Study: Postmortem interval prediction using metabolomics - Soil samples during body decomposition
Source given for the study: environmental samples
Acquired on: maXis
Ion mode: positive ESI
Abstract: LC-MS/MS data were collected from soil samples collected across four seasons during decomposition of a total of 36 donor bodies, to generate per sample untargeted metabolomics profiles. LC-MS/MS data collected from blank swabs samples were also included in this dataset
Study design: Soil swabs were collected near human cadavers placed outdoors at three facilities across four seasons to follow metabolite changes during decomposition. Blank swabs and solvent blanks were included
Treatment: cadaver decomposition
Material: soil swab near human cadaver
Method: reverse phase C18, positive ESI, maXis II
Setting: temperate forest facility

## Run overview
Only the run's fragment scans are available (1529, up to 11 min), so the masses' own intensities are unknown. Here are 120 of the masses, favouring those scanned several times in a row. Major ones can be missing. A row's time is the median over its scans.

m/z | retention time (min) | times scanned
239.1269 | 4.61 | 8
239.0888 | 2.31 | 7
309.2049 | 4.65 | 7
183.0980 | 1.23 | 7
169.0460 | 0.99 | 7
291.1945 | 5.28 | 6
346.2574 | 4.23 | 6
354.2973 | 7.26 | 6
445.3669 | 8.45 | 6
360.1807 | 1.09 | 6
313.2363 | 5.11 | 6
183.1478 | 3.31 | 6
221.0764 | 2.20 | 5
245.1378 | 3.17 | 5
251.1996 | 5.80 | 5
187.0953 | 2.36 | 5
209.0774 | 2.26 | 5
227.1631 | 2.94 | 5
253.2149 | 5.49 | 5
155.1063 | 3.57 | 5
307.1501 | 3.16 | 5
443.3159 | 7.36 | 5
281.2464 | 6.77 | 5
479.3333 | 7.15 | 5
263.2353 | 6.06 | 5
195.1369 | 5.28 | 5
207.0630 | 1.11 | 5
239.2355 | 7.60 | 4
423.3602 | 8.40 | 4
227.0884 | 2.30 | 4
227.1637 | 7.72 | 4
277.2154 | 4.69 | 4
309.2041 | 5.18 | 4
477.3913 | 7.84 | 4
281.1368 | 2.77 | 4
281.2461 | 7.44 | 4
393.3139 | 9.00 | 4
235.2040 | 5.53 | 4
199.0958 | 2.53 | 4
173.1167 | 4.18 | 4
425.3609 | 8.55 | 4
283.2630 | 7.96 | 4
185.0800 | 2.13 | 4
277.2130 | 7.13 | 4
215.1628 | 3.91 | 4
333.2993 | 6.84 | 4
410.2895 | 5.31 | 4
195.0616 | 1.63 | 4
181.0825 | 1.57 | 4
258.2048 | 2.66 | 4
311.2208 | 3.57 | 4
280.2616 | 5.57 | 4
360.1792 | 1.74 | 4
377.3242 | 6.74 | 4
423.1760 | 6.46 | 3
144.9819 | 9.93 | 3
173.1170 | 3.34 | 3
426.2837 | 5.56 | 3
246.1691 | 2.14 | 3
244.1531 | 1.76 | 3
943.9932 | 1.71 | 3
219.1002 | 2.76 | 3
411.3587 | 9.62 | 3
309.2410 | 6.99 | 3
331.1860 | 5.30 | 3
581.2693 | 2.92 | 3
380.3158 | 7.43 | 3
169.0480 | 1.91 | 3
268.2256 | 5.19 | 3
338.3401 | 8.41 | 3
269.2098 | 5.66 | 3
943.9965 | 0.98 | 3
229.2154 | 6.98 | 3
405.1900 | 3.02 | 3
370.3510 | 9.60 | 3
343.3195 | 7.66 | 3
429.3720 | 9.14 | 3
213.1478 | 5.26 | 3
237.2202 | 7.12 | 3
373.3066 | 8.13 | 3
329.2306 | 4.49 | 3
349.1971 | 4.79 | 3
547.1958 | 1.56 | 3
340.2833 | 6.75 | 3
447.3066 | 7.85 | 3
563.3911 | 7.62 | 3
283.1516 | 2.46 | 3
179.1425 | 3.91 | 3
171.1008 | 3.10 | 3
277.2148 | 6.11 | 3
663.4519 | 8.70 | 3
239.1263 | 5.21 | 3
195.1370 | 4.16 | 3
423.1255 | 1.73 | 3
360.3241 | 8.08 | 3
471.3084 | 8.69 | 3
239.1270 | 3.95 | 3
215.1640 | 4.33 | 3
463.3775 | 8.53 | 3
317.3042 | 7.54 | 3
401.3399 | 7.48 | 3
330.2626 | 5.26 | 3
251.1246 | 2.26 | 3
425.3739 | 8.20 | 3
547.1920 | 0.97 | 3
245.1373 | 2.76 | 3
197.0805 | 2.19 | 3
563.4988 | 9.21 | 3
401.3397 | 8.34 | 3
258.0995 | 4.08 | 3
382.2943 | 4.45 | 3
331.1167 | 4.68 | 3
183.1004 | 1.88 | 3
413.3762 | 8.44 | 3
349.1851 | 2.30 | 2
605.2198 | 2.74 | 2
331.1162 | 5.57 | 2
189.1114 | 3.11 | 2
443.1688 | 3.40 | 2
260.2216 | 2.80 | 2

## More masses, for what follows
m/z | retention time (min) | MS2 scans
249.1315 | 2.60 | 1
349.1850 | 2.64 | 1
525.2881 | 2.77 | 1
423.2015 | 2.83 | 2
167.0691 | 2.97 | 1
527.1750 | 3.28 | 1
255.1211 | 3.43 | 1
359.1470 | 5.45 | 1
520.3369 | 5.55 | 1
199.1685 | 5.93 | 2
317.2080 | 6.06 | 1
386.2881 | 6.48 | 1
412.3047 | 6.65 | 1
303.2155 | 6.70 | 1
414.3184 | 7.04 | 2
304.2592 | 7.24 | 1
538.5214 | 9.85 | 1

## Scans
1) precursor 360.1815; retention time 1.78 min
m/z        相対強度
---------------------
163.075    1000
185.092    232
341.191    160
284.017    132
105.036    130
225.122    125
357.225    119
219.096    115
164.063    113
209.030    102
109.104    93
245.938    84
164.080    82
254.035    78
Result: Likely Di(propylene glycol) dibenzoate, CC(COCC(C)OC(=O)c1ccccc1)OC(=O)c1ccccc1 or a close isomer (C20H22O5, [M+NH4]+). Class: Benzene and substituted derivatives. This scan alone may not settle the call.
Peak assignments:
- 163.075 C10H11O2+ (C10H15NO3 lost)
Possible structures for C20H22O5 [M+NH4]+ (probability):
- Di(propylene glycol) dibenzoate, CC(COCC(C)OC(=O)c1ccccc1)OC(=O)c1ccccc1, p=46%
- 2-(2-benzoyloxypropoxy)propyl benzoate, CC(COC(=O)c1ccccc1)OCC(C)OC(=O)c1ccccc1, p=19%
- 2-(1-benzoyloxypropan-2-yloxy)propyl benzoate, CC(COC(=O)c1ccccc1)OC(C)COC(=O)c1ccccc1, p=9%
- 3-(3-benzoyloxypropoxy)propyl benzoate, O=C(OCCCOCCCOC(=O)c1ccccc1)c1ccccc1, p=8%
- other, p=18%

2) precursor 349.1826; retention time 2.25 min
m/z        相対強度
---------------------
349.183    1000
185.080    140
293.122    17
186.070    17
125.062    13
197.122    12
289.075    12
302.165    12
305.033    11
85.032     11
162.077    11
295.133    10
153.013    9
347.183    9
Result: [M+Na]+ of C14H30O8, probably heptaethylene glycol, OCCOCCOCCOCCOCCOCCOCCO. Another ion of the same compound would help confirm this.
Peak assignments:
- 293.122 C10H22NaO8+ (C4H8 lost)
- 349.183 C14H30NaO8+ precursor

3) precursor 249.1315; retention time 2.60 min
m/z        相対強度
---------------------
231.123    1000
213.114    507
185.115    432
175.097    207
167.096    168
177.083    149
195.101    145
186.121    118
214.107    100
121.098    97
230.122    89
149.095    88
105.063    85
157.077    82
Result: A weak lead: MG 8:1;O2, C11H20O6, [M+H]+. This scan alone may not settle the call.
Peak assignments:
- 149.095 C10H13O+
- 175.097 C8H15O4+ (C3H6O2 lost)
- 185.115 C10H17O3+ (CH2O2 + H2O lost)
- 195.101 C11H15O3+ (3 H2O lost)
- 213.114 C11H17O4+ (2 H2O lost)
- 231.123 C11H19O5+ (H2O lost)

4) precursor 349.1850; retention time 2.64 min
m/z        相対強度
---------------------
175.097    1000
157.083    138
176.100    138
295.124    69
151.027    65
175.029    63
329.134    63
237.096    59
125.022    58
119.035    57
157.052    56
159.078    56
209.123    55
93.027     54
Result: Tentatively Suberic acid, O=C(O)CCCCCCC(=O)O or a related isomer (C8H14O4, [2M+H]+). Another ion of the same compound would help confirm this.
Peak assignments:
- 119.035 C4H7O4+
- 125.022 C6H5O3+
- 175.097 C8H15O4+ (C8H14O4 lost)
- 237.096 C9H17O7+ (C7H12O lost)

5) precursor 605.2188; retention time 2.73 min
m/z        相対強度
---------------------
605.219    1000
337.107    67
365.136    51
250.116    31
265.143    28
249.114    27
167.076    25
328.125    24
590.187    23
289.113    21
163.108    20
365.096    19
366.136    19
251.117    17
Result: Likely Lyoniresinol 9'-glucoside, COc1cc(C2c3c(cc(OC)c(O)c3OC)CC(CO)C2COC2OC(CO)C(O)C(O)C2O)cc(OC)c1O or a close isomer (C28H38O13, [M+Na]+). Another ion of the same compound would help confirm this.
Peak assignments:
- 163.108 C9H16NaO+
- 249.114 C14H17O4+
- 289.113 C9H21O10+
- 365.096 C19H18NaO6+
- 365.136 C20H22NaO5+
- 605.219 C28H38NaO13+ precursor

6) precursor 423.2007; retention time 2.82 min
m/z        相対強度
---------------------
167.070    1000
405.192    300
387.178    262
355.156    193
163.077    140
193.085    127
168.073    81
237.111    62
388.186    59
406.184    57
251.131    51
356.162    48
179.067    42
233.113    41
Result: Tentatively 5,5'-Dimethoxysecoisolariciresinol, COc1cc(CC(CO)C(CO)Cc2cc(OC)c(O)c(OC)c2)cc(OC)c1O (C22H30O8, [M+H]+). Class: Dibenzylbutane lignans.
Peak assignments:
- 163.077 C10H11O2+
- 167.070 C9H11O3+
- 193.085 C11H13O3+
- 237.111 C13H17O4+ (C9H14O4 lost)
- 355.156 C21H23O5+
- 387.178 C22H27O6+ (2 H2O lost)
- 405.192 C22H29O7+ (H2O lost)
Possible structures for C22H30O8 [M+H]+ (probability):
- 5,5'-Dimethoxysecoisolariciresinol, COc1cc(CC(CO)C(CO)Cc2cc(OC)c(O)c(OC)c2)cc(OC)c1O, p=58%
- other, p=42%

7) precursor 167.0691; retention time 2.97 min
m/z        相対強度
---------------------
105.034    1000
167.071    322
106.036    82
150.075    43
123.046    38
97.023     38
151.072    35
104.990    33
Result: [M+H]+ of C9H10O3, probably 2-Hydroxyethyl benzoate, O=C(OCCO)c1ccccc1.
Peak assignments:
- 105.034 C7H5O+ benzoyl
- 167.071 C9H11O3+ precursor
Possible structures for C9H10O3 [M+H]+ (probability):
- 2-Hydroxyethyl benzoate, O=C(OCCO)c1ccccc1, p=71%
- other, p=29%

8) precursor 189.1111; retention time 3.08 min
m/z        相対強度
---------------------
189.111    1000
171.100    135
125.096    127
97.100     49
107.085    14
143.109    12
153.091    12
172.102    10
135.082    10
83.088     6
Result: Level 2: Azelaic acid | C9H16O4 | [M+H]+ | C(CCCCCCC(=O)O)C(=O)O.
Peak assignments:
- 97.100 C7H13+ (C2H4O4 lost)
- 107.085 C8H11+
- 125.096 C8H13O+ (CH2O2 + H2O lost)
- 135.082 C9H11O+ (3 H2O lost)
- 153.091 C9H13O2+ (2 H2O lost)
- 171.100 C9H15O3+ (H2O lost)
- 189.111 C9H17O4+ precursor

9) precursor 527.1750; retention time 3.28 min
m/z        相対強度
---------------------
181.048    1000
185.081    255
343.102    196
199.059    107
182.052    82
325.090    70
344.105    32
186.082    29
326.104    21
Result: Tentatively COc1cc(C(=O)OCC2OC(Oc3cc(OC)c(OC)c(OC)c3)C(O)C(O)C2O)cc(OC)c1O or a related isomer (C24H30O13, [M+H]+). Class: Tannins.
Peak assignments:
- 181.048 C9H9O4+
- 185.081 C9H13O4+
- 199.059 C9H11O5+
- 325.090 C15H17O8+
- 343.102 C15H19O9+ (C9H12O4 lost)
Possible structures for C24H30O13 [M+H]+ (probability):
- COc1cc(C(=O)OCC2OC(Oc3cc(OC)c(OC)c(OC)c3)C(O)C(O)C2O)cc(OC)c1O, p=12%
- COc1cc(OC)c(OC2OC(COC(=O)c3cc(OC)c(O)c(OC)c3)C(O)C(O)C2O)c(OC)c1 (in silico), p=4%
- other, p=84%

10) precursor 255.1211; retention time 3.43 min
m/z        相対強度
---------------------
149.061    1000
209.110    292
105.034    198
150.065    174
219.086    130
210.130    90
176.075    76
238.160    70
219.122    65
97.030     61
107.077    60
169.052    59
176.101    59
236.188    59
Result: [M+H]+ of C13H18O5, probably 2-[2-(2-hydroxyethoxy)ethoxy]ethyl benzoate, O=C(OCCOCCOCCO)c1ccccc1. Class: Benzene and substituted derivatives. This scan alone may not settle the call.
Peak assignments:
- 105.034 C7H5O+ benzoyl
- 149.061 C9H9O2+ (C4H10O3 lost)
Possible structures for C13H18O5 [M+H]+ (probability):
- 2-[2-(2-hydroxyethoxy)ethoxy]ethyl benzoate, O=C(OCCOCCOCCO)c1ccccc1, p=73%
- other, p=27%

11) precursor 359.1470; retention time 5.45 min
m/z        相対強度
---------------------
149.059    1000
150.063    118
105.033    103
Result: [M+H]+ of C20H22O6, probably Triethylene glycol dibenzoate, O=C(OCCOCCOCCOC(=O)c1ccccc1)c1ccccc1.
Peak assignments:
- 105.033 C7H5O+ benzoyl
- 149.059 C9H9O2+
Possible structures for C20H22O6 [M+H]+ (probability):
- Triethylene glycol dibenzoate, O=C(OCCOCCOCCOC(=O)c1ccccc1)c1ccccc1, p=89%
- other, p=11%

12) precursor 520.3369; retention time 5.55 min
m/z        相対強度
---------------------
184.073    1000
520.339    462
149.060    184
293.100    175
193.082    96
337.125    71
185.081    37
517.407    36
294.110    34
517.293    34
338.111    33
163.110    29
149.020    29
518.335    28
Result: A weak lead: LPC 18:2, C26H50NO7P, [M+H]+.
Peak assignments:
- 149.060 C9H9O2+
- 184.073 C5H15NO4P+
- 520.339 C26H51NO7P+ precursor

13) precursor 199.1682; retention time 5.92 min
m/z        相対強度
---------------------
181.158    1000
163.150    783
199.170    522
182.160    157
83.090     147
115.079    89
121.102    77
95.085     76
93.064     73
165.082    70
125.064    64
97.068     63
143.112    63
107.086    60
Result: Likely gamma-Dodecalactone, CCCCCCCCC1CCC(=O)O1 or a close isomer (C12H22O2, [M+H]+). Class: Lactones.
Peak assignments:
- 95.085 C7H11+ (C5H12O2 lost)
- 107.086 C8H11+
- 121.102 C9H13+
- 163.150 C12H19+ (2 H2O lost)
- 181.158 C12H21O+ (H2O lost)
- 199.170 C12H23O2+ precursor

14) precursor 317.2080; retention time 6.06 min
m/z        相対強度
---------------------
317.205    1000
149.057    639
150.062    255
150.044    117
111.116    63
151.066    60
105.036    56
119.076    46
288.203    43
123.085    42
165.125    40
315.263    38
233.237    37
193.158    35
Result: A weak lead: FA 18:3;O, C18H30O3, [M+Na]+. Another ion of the same compound would help confirm this.
Peak assignments:
- 111.116 C8H15+
- 149.057 C7H10NaO2+ (C11H20O lost)
- 165.125 C9H18NaO+ (C9H12O2 lost)
- 317.205 C18H30NaO3+ precursor

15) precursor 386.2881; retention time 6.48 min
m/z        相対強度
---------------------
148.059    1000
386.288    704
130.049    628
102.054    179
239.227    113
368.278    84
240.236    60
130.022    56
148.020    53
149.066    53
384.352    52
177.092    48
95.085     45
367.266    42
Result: Tentatively N-Palmitoyl glutamic acid, CCCCCCCCCCCCCCCC(=O)NC(CCC(=O)O)C(=O)O or a related isomer (C21H39NO5, [M+H]+). Class: Carboxylic acids and derivatives.
Peak assignments:
- 95.085 C7H11+
- 102.054 C4H8NO2+
- 130.049 C5H8NO3+
- 148.059 C5H10NO4+
- 177.092 C11H13O2+
- 368.278 C21H38NO4+ (H2O lost)
- 386.288 C21H40NO5+ precursor

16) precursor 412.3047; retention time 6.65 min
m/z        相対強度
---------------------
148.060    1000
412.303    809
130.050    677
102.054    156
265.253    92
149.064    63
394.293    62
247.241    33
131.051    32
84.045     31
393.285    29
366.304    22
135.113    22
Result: A weak lead: FA 18:1 amide of glutamic acid, C23H41NO5, [M+H]+.
Peak assignments:
- 102.054 C4H8NO2+
- 130.050 C5H8NO3+
- 148.060 C5H10NO4+
- 265.253 C18H33O+ (C5H9NO4 lost)
- 394.293 C23H40NO4+ (H2O lost)
- 412.303 C23H42NO5+ precursor

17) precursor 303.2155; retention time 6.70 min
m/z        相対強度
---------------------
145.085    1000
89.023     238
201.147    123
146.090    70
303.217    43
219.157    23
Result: [M+H]+ of C16H30O5, probably dibutyl 2-butoxybutanedioate, CCCCOC(=O)CC(OCCCC)C(=O)OCCCC.
Peak assignments:
- 89.023 C3H5O3+
- 145.085 C7H13O3+ (C9H18O2 lost)
- 201.147 C11H21O3+ (C5H10O2 lost)
- 303.217 C16H31O5+ precursor
Possible structures for C16H30O5 [M+H]+ (probability):
- dibutyl 2-butoxybutanedioate, CCCCOC(=O)CC(OCCCC)C(=O)OCCCC, p=72%
- bis(2-methylpropyl) 2-(2-methylpropoxy)butanedioate, CC(C)COC(=O)CC(OCC(C)C)C(=O)OCC(C)C, p=3%
- other, p=25%

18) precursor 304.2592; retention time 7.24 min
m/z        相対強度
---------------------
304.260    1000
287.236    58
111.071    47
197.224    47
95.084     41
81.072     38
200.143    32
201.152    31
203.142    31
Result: A weak lead: FA 18:1 amide, C18H35NO, [M+Na]+. Another ion of the same compound would help confirm this.
Peak assignments:
- 81.072 C6H9+
- 197.224 C14H29+ (C4H6NNaO lost)
- 203.142 C12H20NaO+ (C6H15N lost)
- 287.236 C18H32NaO+ (NH3 lost)
- 304.260 C18H35NNaO+ precursor

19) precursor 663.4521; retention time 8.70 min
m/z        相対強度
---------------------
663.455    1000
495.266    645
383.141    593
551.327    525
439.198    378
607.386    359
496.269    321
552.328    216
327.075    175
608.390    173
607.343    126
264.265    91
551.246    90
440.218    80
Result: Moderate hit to Tris(2,4-di-tert-butylphenyl)phosphate, CC(C)(C)c1ccc(OP(=O)(Oc2ccc(C(C)(C)C)cc2C(C)(C)C)Oc2ccc(C(C)(C)C)cc2C(C)(C)C)c(C(C)(C)C)c1; C42H63O4P as [M+H]+. The formula is firmer than the structure.
Peak assignments:
- 327.075 C18H16O4P+
- 383.141 C22H24O4P+
- 495.266 C30H40O4P+ (C12H24 lost)
- 551.327 C34H48O4P+ (C8H16 lost)
- 607.386 C38H56O4P+ (C4H8 lost)
- 663.455 C42H64O4P+ precursor

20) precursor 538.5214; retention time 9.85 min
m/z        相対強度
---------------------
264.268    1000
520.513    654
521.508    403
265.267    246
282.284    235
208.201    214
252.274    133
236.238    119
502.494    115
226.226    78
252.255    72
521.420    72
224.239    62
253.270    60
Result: A weak lead: Cer 34:1;O2, C34H67NO3, [M+H]+. This scan alone may not settle the call.
Peak assignments:
- 224.239 C15H30N+
- 236.238 C16H30N+
- 264.268 C18H34N+
- 502.494 C34H64NO+ (2 H2O lost)
- 520.513 C34H66NO2+ (H2O lost)

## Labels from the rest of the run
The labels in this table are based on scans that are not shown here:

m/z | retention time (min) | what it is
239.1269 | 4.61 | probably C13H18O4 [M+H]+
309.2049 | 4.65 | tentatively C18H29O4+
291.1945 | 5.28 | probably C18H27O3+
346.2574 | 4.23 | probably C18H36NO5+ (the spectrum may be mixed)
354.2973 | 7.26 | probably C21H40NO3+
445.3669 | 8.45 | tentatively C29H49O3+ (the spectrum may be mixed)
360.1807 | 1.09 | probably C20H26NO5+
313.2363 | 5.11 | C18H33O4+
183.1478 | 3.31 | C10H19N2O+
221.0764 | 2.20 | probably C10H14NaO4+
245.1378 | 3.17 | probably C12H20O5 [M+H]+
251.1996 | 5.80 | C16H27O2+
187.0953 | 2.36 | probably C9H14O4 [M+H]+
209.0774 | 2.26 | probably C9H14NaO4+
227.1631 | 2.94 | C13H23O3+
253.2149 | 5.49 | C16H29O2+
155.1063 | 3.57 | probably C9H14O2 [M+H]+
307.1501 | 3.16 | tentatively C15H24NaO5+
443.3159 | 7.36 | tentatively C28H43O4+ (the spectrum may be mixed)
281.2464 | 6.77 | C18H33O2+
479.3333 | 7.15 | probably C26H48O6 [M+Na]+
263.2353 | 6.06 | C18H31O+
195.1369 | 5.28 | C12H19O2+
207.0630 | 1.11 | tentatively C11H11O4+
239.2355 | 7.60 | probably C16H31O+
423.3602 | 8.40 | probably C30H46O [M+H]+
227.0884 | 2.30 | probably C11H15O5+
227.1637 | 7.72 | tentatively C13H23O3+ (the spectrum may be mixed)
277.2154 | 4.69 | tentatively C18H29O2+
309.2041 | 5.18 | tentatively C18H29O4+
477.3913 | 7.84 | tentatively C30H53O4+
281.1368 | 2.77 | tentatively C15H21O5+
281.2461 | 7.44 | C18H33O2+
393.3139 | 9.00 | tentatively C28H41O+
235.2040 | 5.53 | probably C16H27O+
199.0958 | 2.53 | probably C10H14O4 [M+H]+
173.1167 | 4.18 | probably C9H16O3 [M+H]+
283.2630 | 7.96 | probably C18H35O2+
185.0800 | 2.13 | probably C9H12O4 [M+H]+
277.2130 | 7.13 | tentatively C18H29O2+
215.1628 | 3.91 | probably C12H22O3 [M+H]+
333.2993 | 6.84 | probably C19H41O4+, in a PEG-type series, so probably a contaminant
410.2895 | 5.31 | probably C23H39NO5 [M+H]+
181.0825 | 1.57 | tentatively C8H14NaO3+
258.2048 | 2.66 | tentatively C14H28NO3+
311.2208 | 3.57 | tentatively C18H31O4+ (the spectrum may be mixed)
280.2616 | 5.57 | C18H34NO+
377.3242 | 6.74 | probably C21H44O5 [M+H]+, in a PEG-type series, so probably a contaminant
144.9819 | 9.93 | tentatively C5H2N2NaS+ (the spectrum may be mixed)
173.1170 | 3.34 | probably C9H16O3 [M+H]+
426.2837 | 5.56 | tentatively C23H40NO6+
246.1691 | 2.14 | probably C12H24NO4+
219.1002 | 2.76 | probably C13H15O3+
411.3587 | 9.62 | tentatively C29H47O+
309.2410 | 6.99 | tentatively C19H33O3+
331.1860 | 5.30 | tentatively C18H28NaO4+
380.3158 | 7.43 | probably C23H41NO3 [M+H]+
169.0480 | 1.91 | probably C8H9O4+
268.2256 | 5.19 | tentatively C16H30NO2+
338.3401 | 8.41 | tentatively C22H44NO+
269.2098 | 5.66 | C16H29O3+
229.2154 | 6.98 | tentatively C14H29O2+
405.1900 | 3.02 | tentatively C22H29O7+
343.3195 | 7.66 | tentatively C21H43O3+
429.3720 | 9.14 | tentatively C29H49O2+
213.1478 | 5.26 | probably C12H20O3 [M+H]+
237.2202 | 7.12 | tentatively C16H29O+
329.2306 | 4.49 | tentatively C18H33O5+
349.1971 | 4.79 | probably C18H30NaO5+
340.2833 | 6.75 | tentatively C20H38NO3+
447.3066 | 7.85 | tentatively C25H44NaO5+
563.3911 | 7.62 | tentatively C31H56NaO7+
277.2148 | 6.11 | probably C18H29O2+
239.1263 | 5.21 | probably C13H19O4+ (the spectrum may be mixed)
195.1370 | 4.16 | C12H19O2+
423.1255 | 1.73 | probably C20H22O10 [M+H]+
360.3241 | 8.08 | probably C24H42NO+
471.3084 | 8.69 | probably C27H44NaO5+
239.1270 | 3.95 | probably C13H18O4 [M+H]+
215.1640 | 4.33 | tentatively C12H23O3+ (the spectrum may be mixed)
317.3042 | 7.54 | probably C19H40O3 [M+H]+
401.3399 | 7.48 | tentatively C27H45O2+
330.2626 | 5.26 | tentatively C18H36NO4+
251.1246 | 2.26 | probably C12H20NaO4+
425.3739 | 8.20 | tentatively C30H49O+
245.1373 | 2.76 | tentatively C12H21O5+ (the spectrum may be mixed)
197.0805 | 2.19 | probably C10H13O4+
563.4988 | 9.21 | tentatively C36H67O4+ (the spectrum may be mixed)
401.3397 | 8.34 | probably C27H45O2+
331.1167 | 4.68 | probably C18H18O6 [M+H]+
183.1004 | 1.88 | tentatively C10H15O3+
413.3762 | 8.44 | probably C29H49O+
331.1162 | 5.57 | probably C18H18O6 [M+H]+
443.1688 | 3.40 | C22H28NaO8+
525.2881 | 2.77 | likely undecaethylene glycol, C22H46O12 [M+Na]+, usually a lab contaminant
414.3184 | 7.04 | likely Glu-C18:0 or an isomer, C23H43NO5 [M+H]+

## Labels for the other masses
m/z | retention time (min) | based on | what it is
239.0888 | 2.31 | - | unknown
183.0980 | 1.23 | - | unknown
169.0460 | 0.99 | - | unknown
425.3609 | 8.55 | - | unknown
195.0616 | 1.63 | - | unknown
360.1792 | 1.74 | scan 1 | likely Di(propylene glycol) dibenzoate or an isomer, C20H22O5 [M+NH4]+, usually a lab contaminant
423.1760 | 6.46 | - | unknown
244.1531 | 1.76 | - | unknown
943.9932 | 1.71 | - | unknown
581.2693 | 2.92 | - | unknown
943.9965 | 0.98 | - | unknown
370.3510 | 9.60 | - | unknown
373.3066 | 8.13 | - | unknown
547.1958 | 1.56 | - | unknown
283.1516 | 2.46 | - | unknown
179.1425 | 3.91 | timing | probably [M+H-2H2O]+ of the molecule that gives 215.1628 (C12H22O3)
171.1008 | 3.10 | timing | probably [M+H-H2O]+ of the molecule that gives 189.1114 (putatively Azelaic acid)
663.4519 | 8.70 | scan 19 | tentatively Tris(2,4-di-tert-butylphenyl)phosphate or an isomer, C42H63O4P [M+H]+, usually a lab contaminant
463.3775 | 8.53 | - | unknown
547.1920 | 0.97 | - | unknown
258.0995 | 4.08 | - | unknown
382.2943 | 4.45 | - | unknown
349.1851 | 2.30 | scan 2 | likely heptaethylene glycol, C14H30O8 [M+Na]+, usually a lab contaminant
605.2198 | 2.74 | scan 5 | likely Lyoniresinol 9'-glucoside or an isomer, C28H38O13 [M+Na]+
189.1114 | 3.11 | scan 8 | putatively Azelaic acid, C9H16O4 [M+H]+
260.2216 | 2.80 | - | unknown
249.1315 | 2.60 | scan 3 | tentatively MG 8:1;O2, C11H20O6 [M+H]+
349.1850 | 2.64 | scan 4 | tentatively Suberic acid or an isomer, C8H14O4 [2M+H]+
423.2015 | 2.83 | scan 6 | tentatively 5,5'-Dimethoxysecoisolariciresinol, C22H30O8 [M+H]+
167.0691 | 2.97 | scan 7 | likely 2-Hydroxyethyl benzoate, C9H10O3 [M+H]+, usually a lab contaminant
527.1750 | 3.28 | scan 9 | tentatively COc1cc(C(=O)OCC2OC(Oc3cc(OC)c(OC)c(OC)c3)C(O)C(O)C2O)cc(OC)c1O or an isomer, C24H30O13 [M+H]+
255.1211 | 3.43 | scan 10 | likely 2-[2-(2-hydroxyethoxy)ethoxy]ethyl benzoate, C13H18O5 [M+H]+, usually a lab contaminant
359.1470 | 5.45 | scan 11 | likely Triethylene glycol dibenzoate, C20H22O6 [M+H]+, usually a lab contaminant
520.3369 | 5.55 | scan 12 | tentatively LPC 18:2, C26H50NO7P [M+H]+
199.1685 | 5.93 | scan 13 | likely gamma-Dodecalactone or an isomer, C12H22O2 [M+H]+
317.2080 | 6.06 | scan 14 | tentatively FA 18:3;O, C18H30O3 [M+Na]+
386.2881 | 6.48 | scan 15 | tentatively N-Palmitoyl glutamic acid or an isomer, C21H39NO5 [M+H]+
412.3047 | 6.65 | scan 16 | tentatively FA 18:1 amide of glutamic acid, C23H41NO5 [M+H]+
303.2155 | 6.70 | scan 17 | likely dibutyl 2-butoxybutanedioate, C16H30O5 [M+H]+, usually a lab contaminant
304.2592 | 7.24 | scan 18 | tentatively FA 18:1 amide, C18H35NO [M+Na]+, usually a lab contaminant
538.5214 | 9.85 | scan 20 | tentatively Cer 34:1;O2, C34H67NO3 [M+H]+

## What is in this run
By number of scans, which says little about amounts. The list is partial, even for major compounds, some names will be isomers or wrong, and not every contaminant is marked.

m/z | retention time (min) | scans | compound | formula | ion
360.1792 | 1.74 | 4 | likely Di(propylene glycol) dibenzoate or an isomer, usually a lab contaminant | C20H22O5 | [M+NH4]+
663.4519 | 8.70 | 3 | tentatively Tris(2,4-di-tert-butylphenyl)phosphate or an isomer, usually a lab contaminant | C42H63O4P | [M+H]+
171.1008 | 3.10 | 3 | putatively Azelaic acid | C9H16O4 | probably [M+H-H2O]+
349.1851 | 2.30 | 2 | likely heptaethylene glycol, usually a lab contaminant | C14H30O8 | [M+Na]+
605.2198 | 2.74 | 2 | likely Lyoniresinol 9'-glucoside or an isomer | C28H38O13 | [M+Na]+
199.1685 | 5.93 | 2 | likely gamma-Dodecalactone or an isomer | C12H22O2 | [M+H]+
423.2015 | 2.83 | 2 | tentatively 5,5'-Dimethoxysecoisolariciresinol | C22H30O8 | [M+H]+
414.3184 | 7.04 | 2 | likely Glu-C18:0 or an isomer | C23H43NO5 | [M+H]+
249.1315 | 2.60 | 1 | tentatively MG 8:1;O2 | C11H20O6 | [M+H]+
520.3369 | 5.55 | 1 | tentatively LPC 18:2 | C26H50NO7P | [M+H]+
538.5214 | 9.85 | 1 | tentatively Cer 34:1;O2 | C34H67NO3 | [M+H]+
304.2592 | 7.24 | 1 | tentatively FA 18:1 amide, usually a lab contaminant | C18H35NO | [M+Na]+
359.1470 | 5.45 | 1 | likely Triethylene glycol dibenzoate, usually a lab contaminant | C20H22O6 | [M+H]+
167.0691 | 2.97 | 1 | likely 2-Hydroxyethyl benzoate, usually a lab contaminant | C9H10O3 | [M+H]+
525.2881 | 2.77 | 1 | likely undecaethylene glycol, usually a lab contaminant | C22H46O12 | [M+Na]+
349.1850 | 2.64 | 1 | tentatively Suberic acid or an isomer | C8H14O4 | [2M+H]+
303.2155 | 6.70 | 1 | likely dibutyl 2-butoxybutanedioate, usually a lab contaminant | C16H30O5 | [M+H]+
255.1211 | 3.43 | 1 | likely 2-[2-(2-hydroxyethoxy)ethoxy]ethyl benzoate, usually a lab contaminant | C13H18O5 | [M+H]+
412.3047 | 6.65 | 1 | tentatively FA 18:1 amide of glutamic acid | C23H41NO5 | [M+H]+
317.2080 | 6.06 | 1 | tentatively FA 18:3;O | C18H30O3 | [M+Na]+
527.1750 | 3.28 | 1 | tentatively COc1cc(C(=O)OCC2OC(Oc3cc(OC)c(OC)c(OC)c3)C(O)C(O)C2O)cc(OC)c1O or an isomer | C24H30O13 | [M+H]+
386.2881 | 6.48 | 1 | tentatively N-Palmitoyl glutamic acid or an isomer | C21H39NO5 | [M+H]+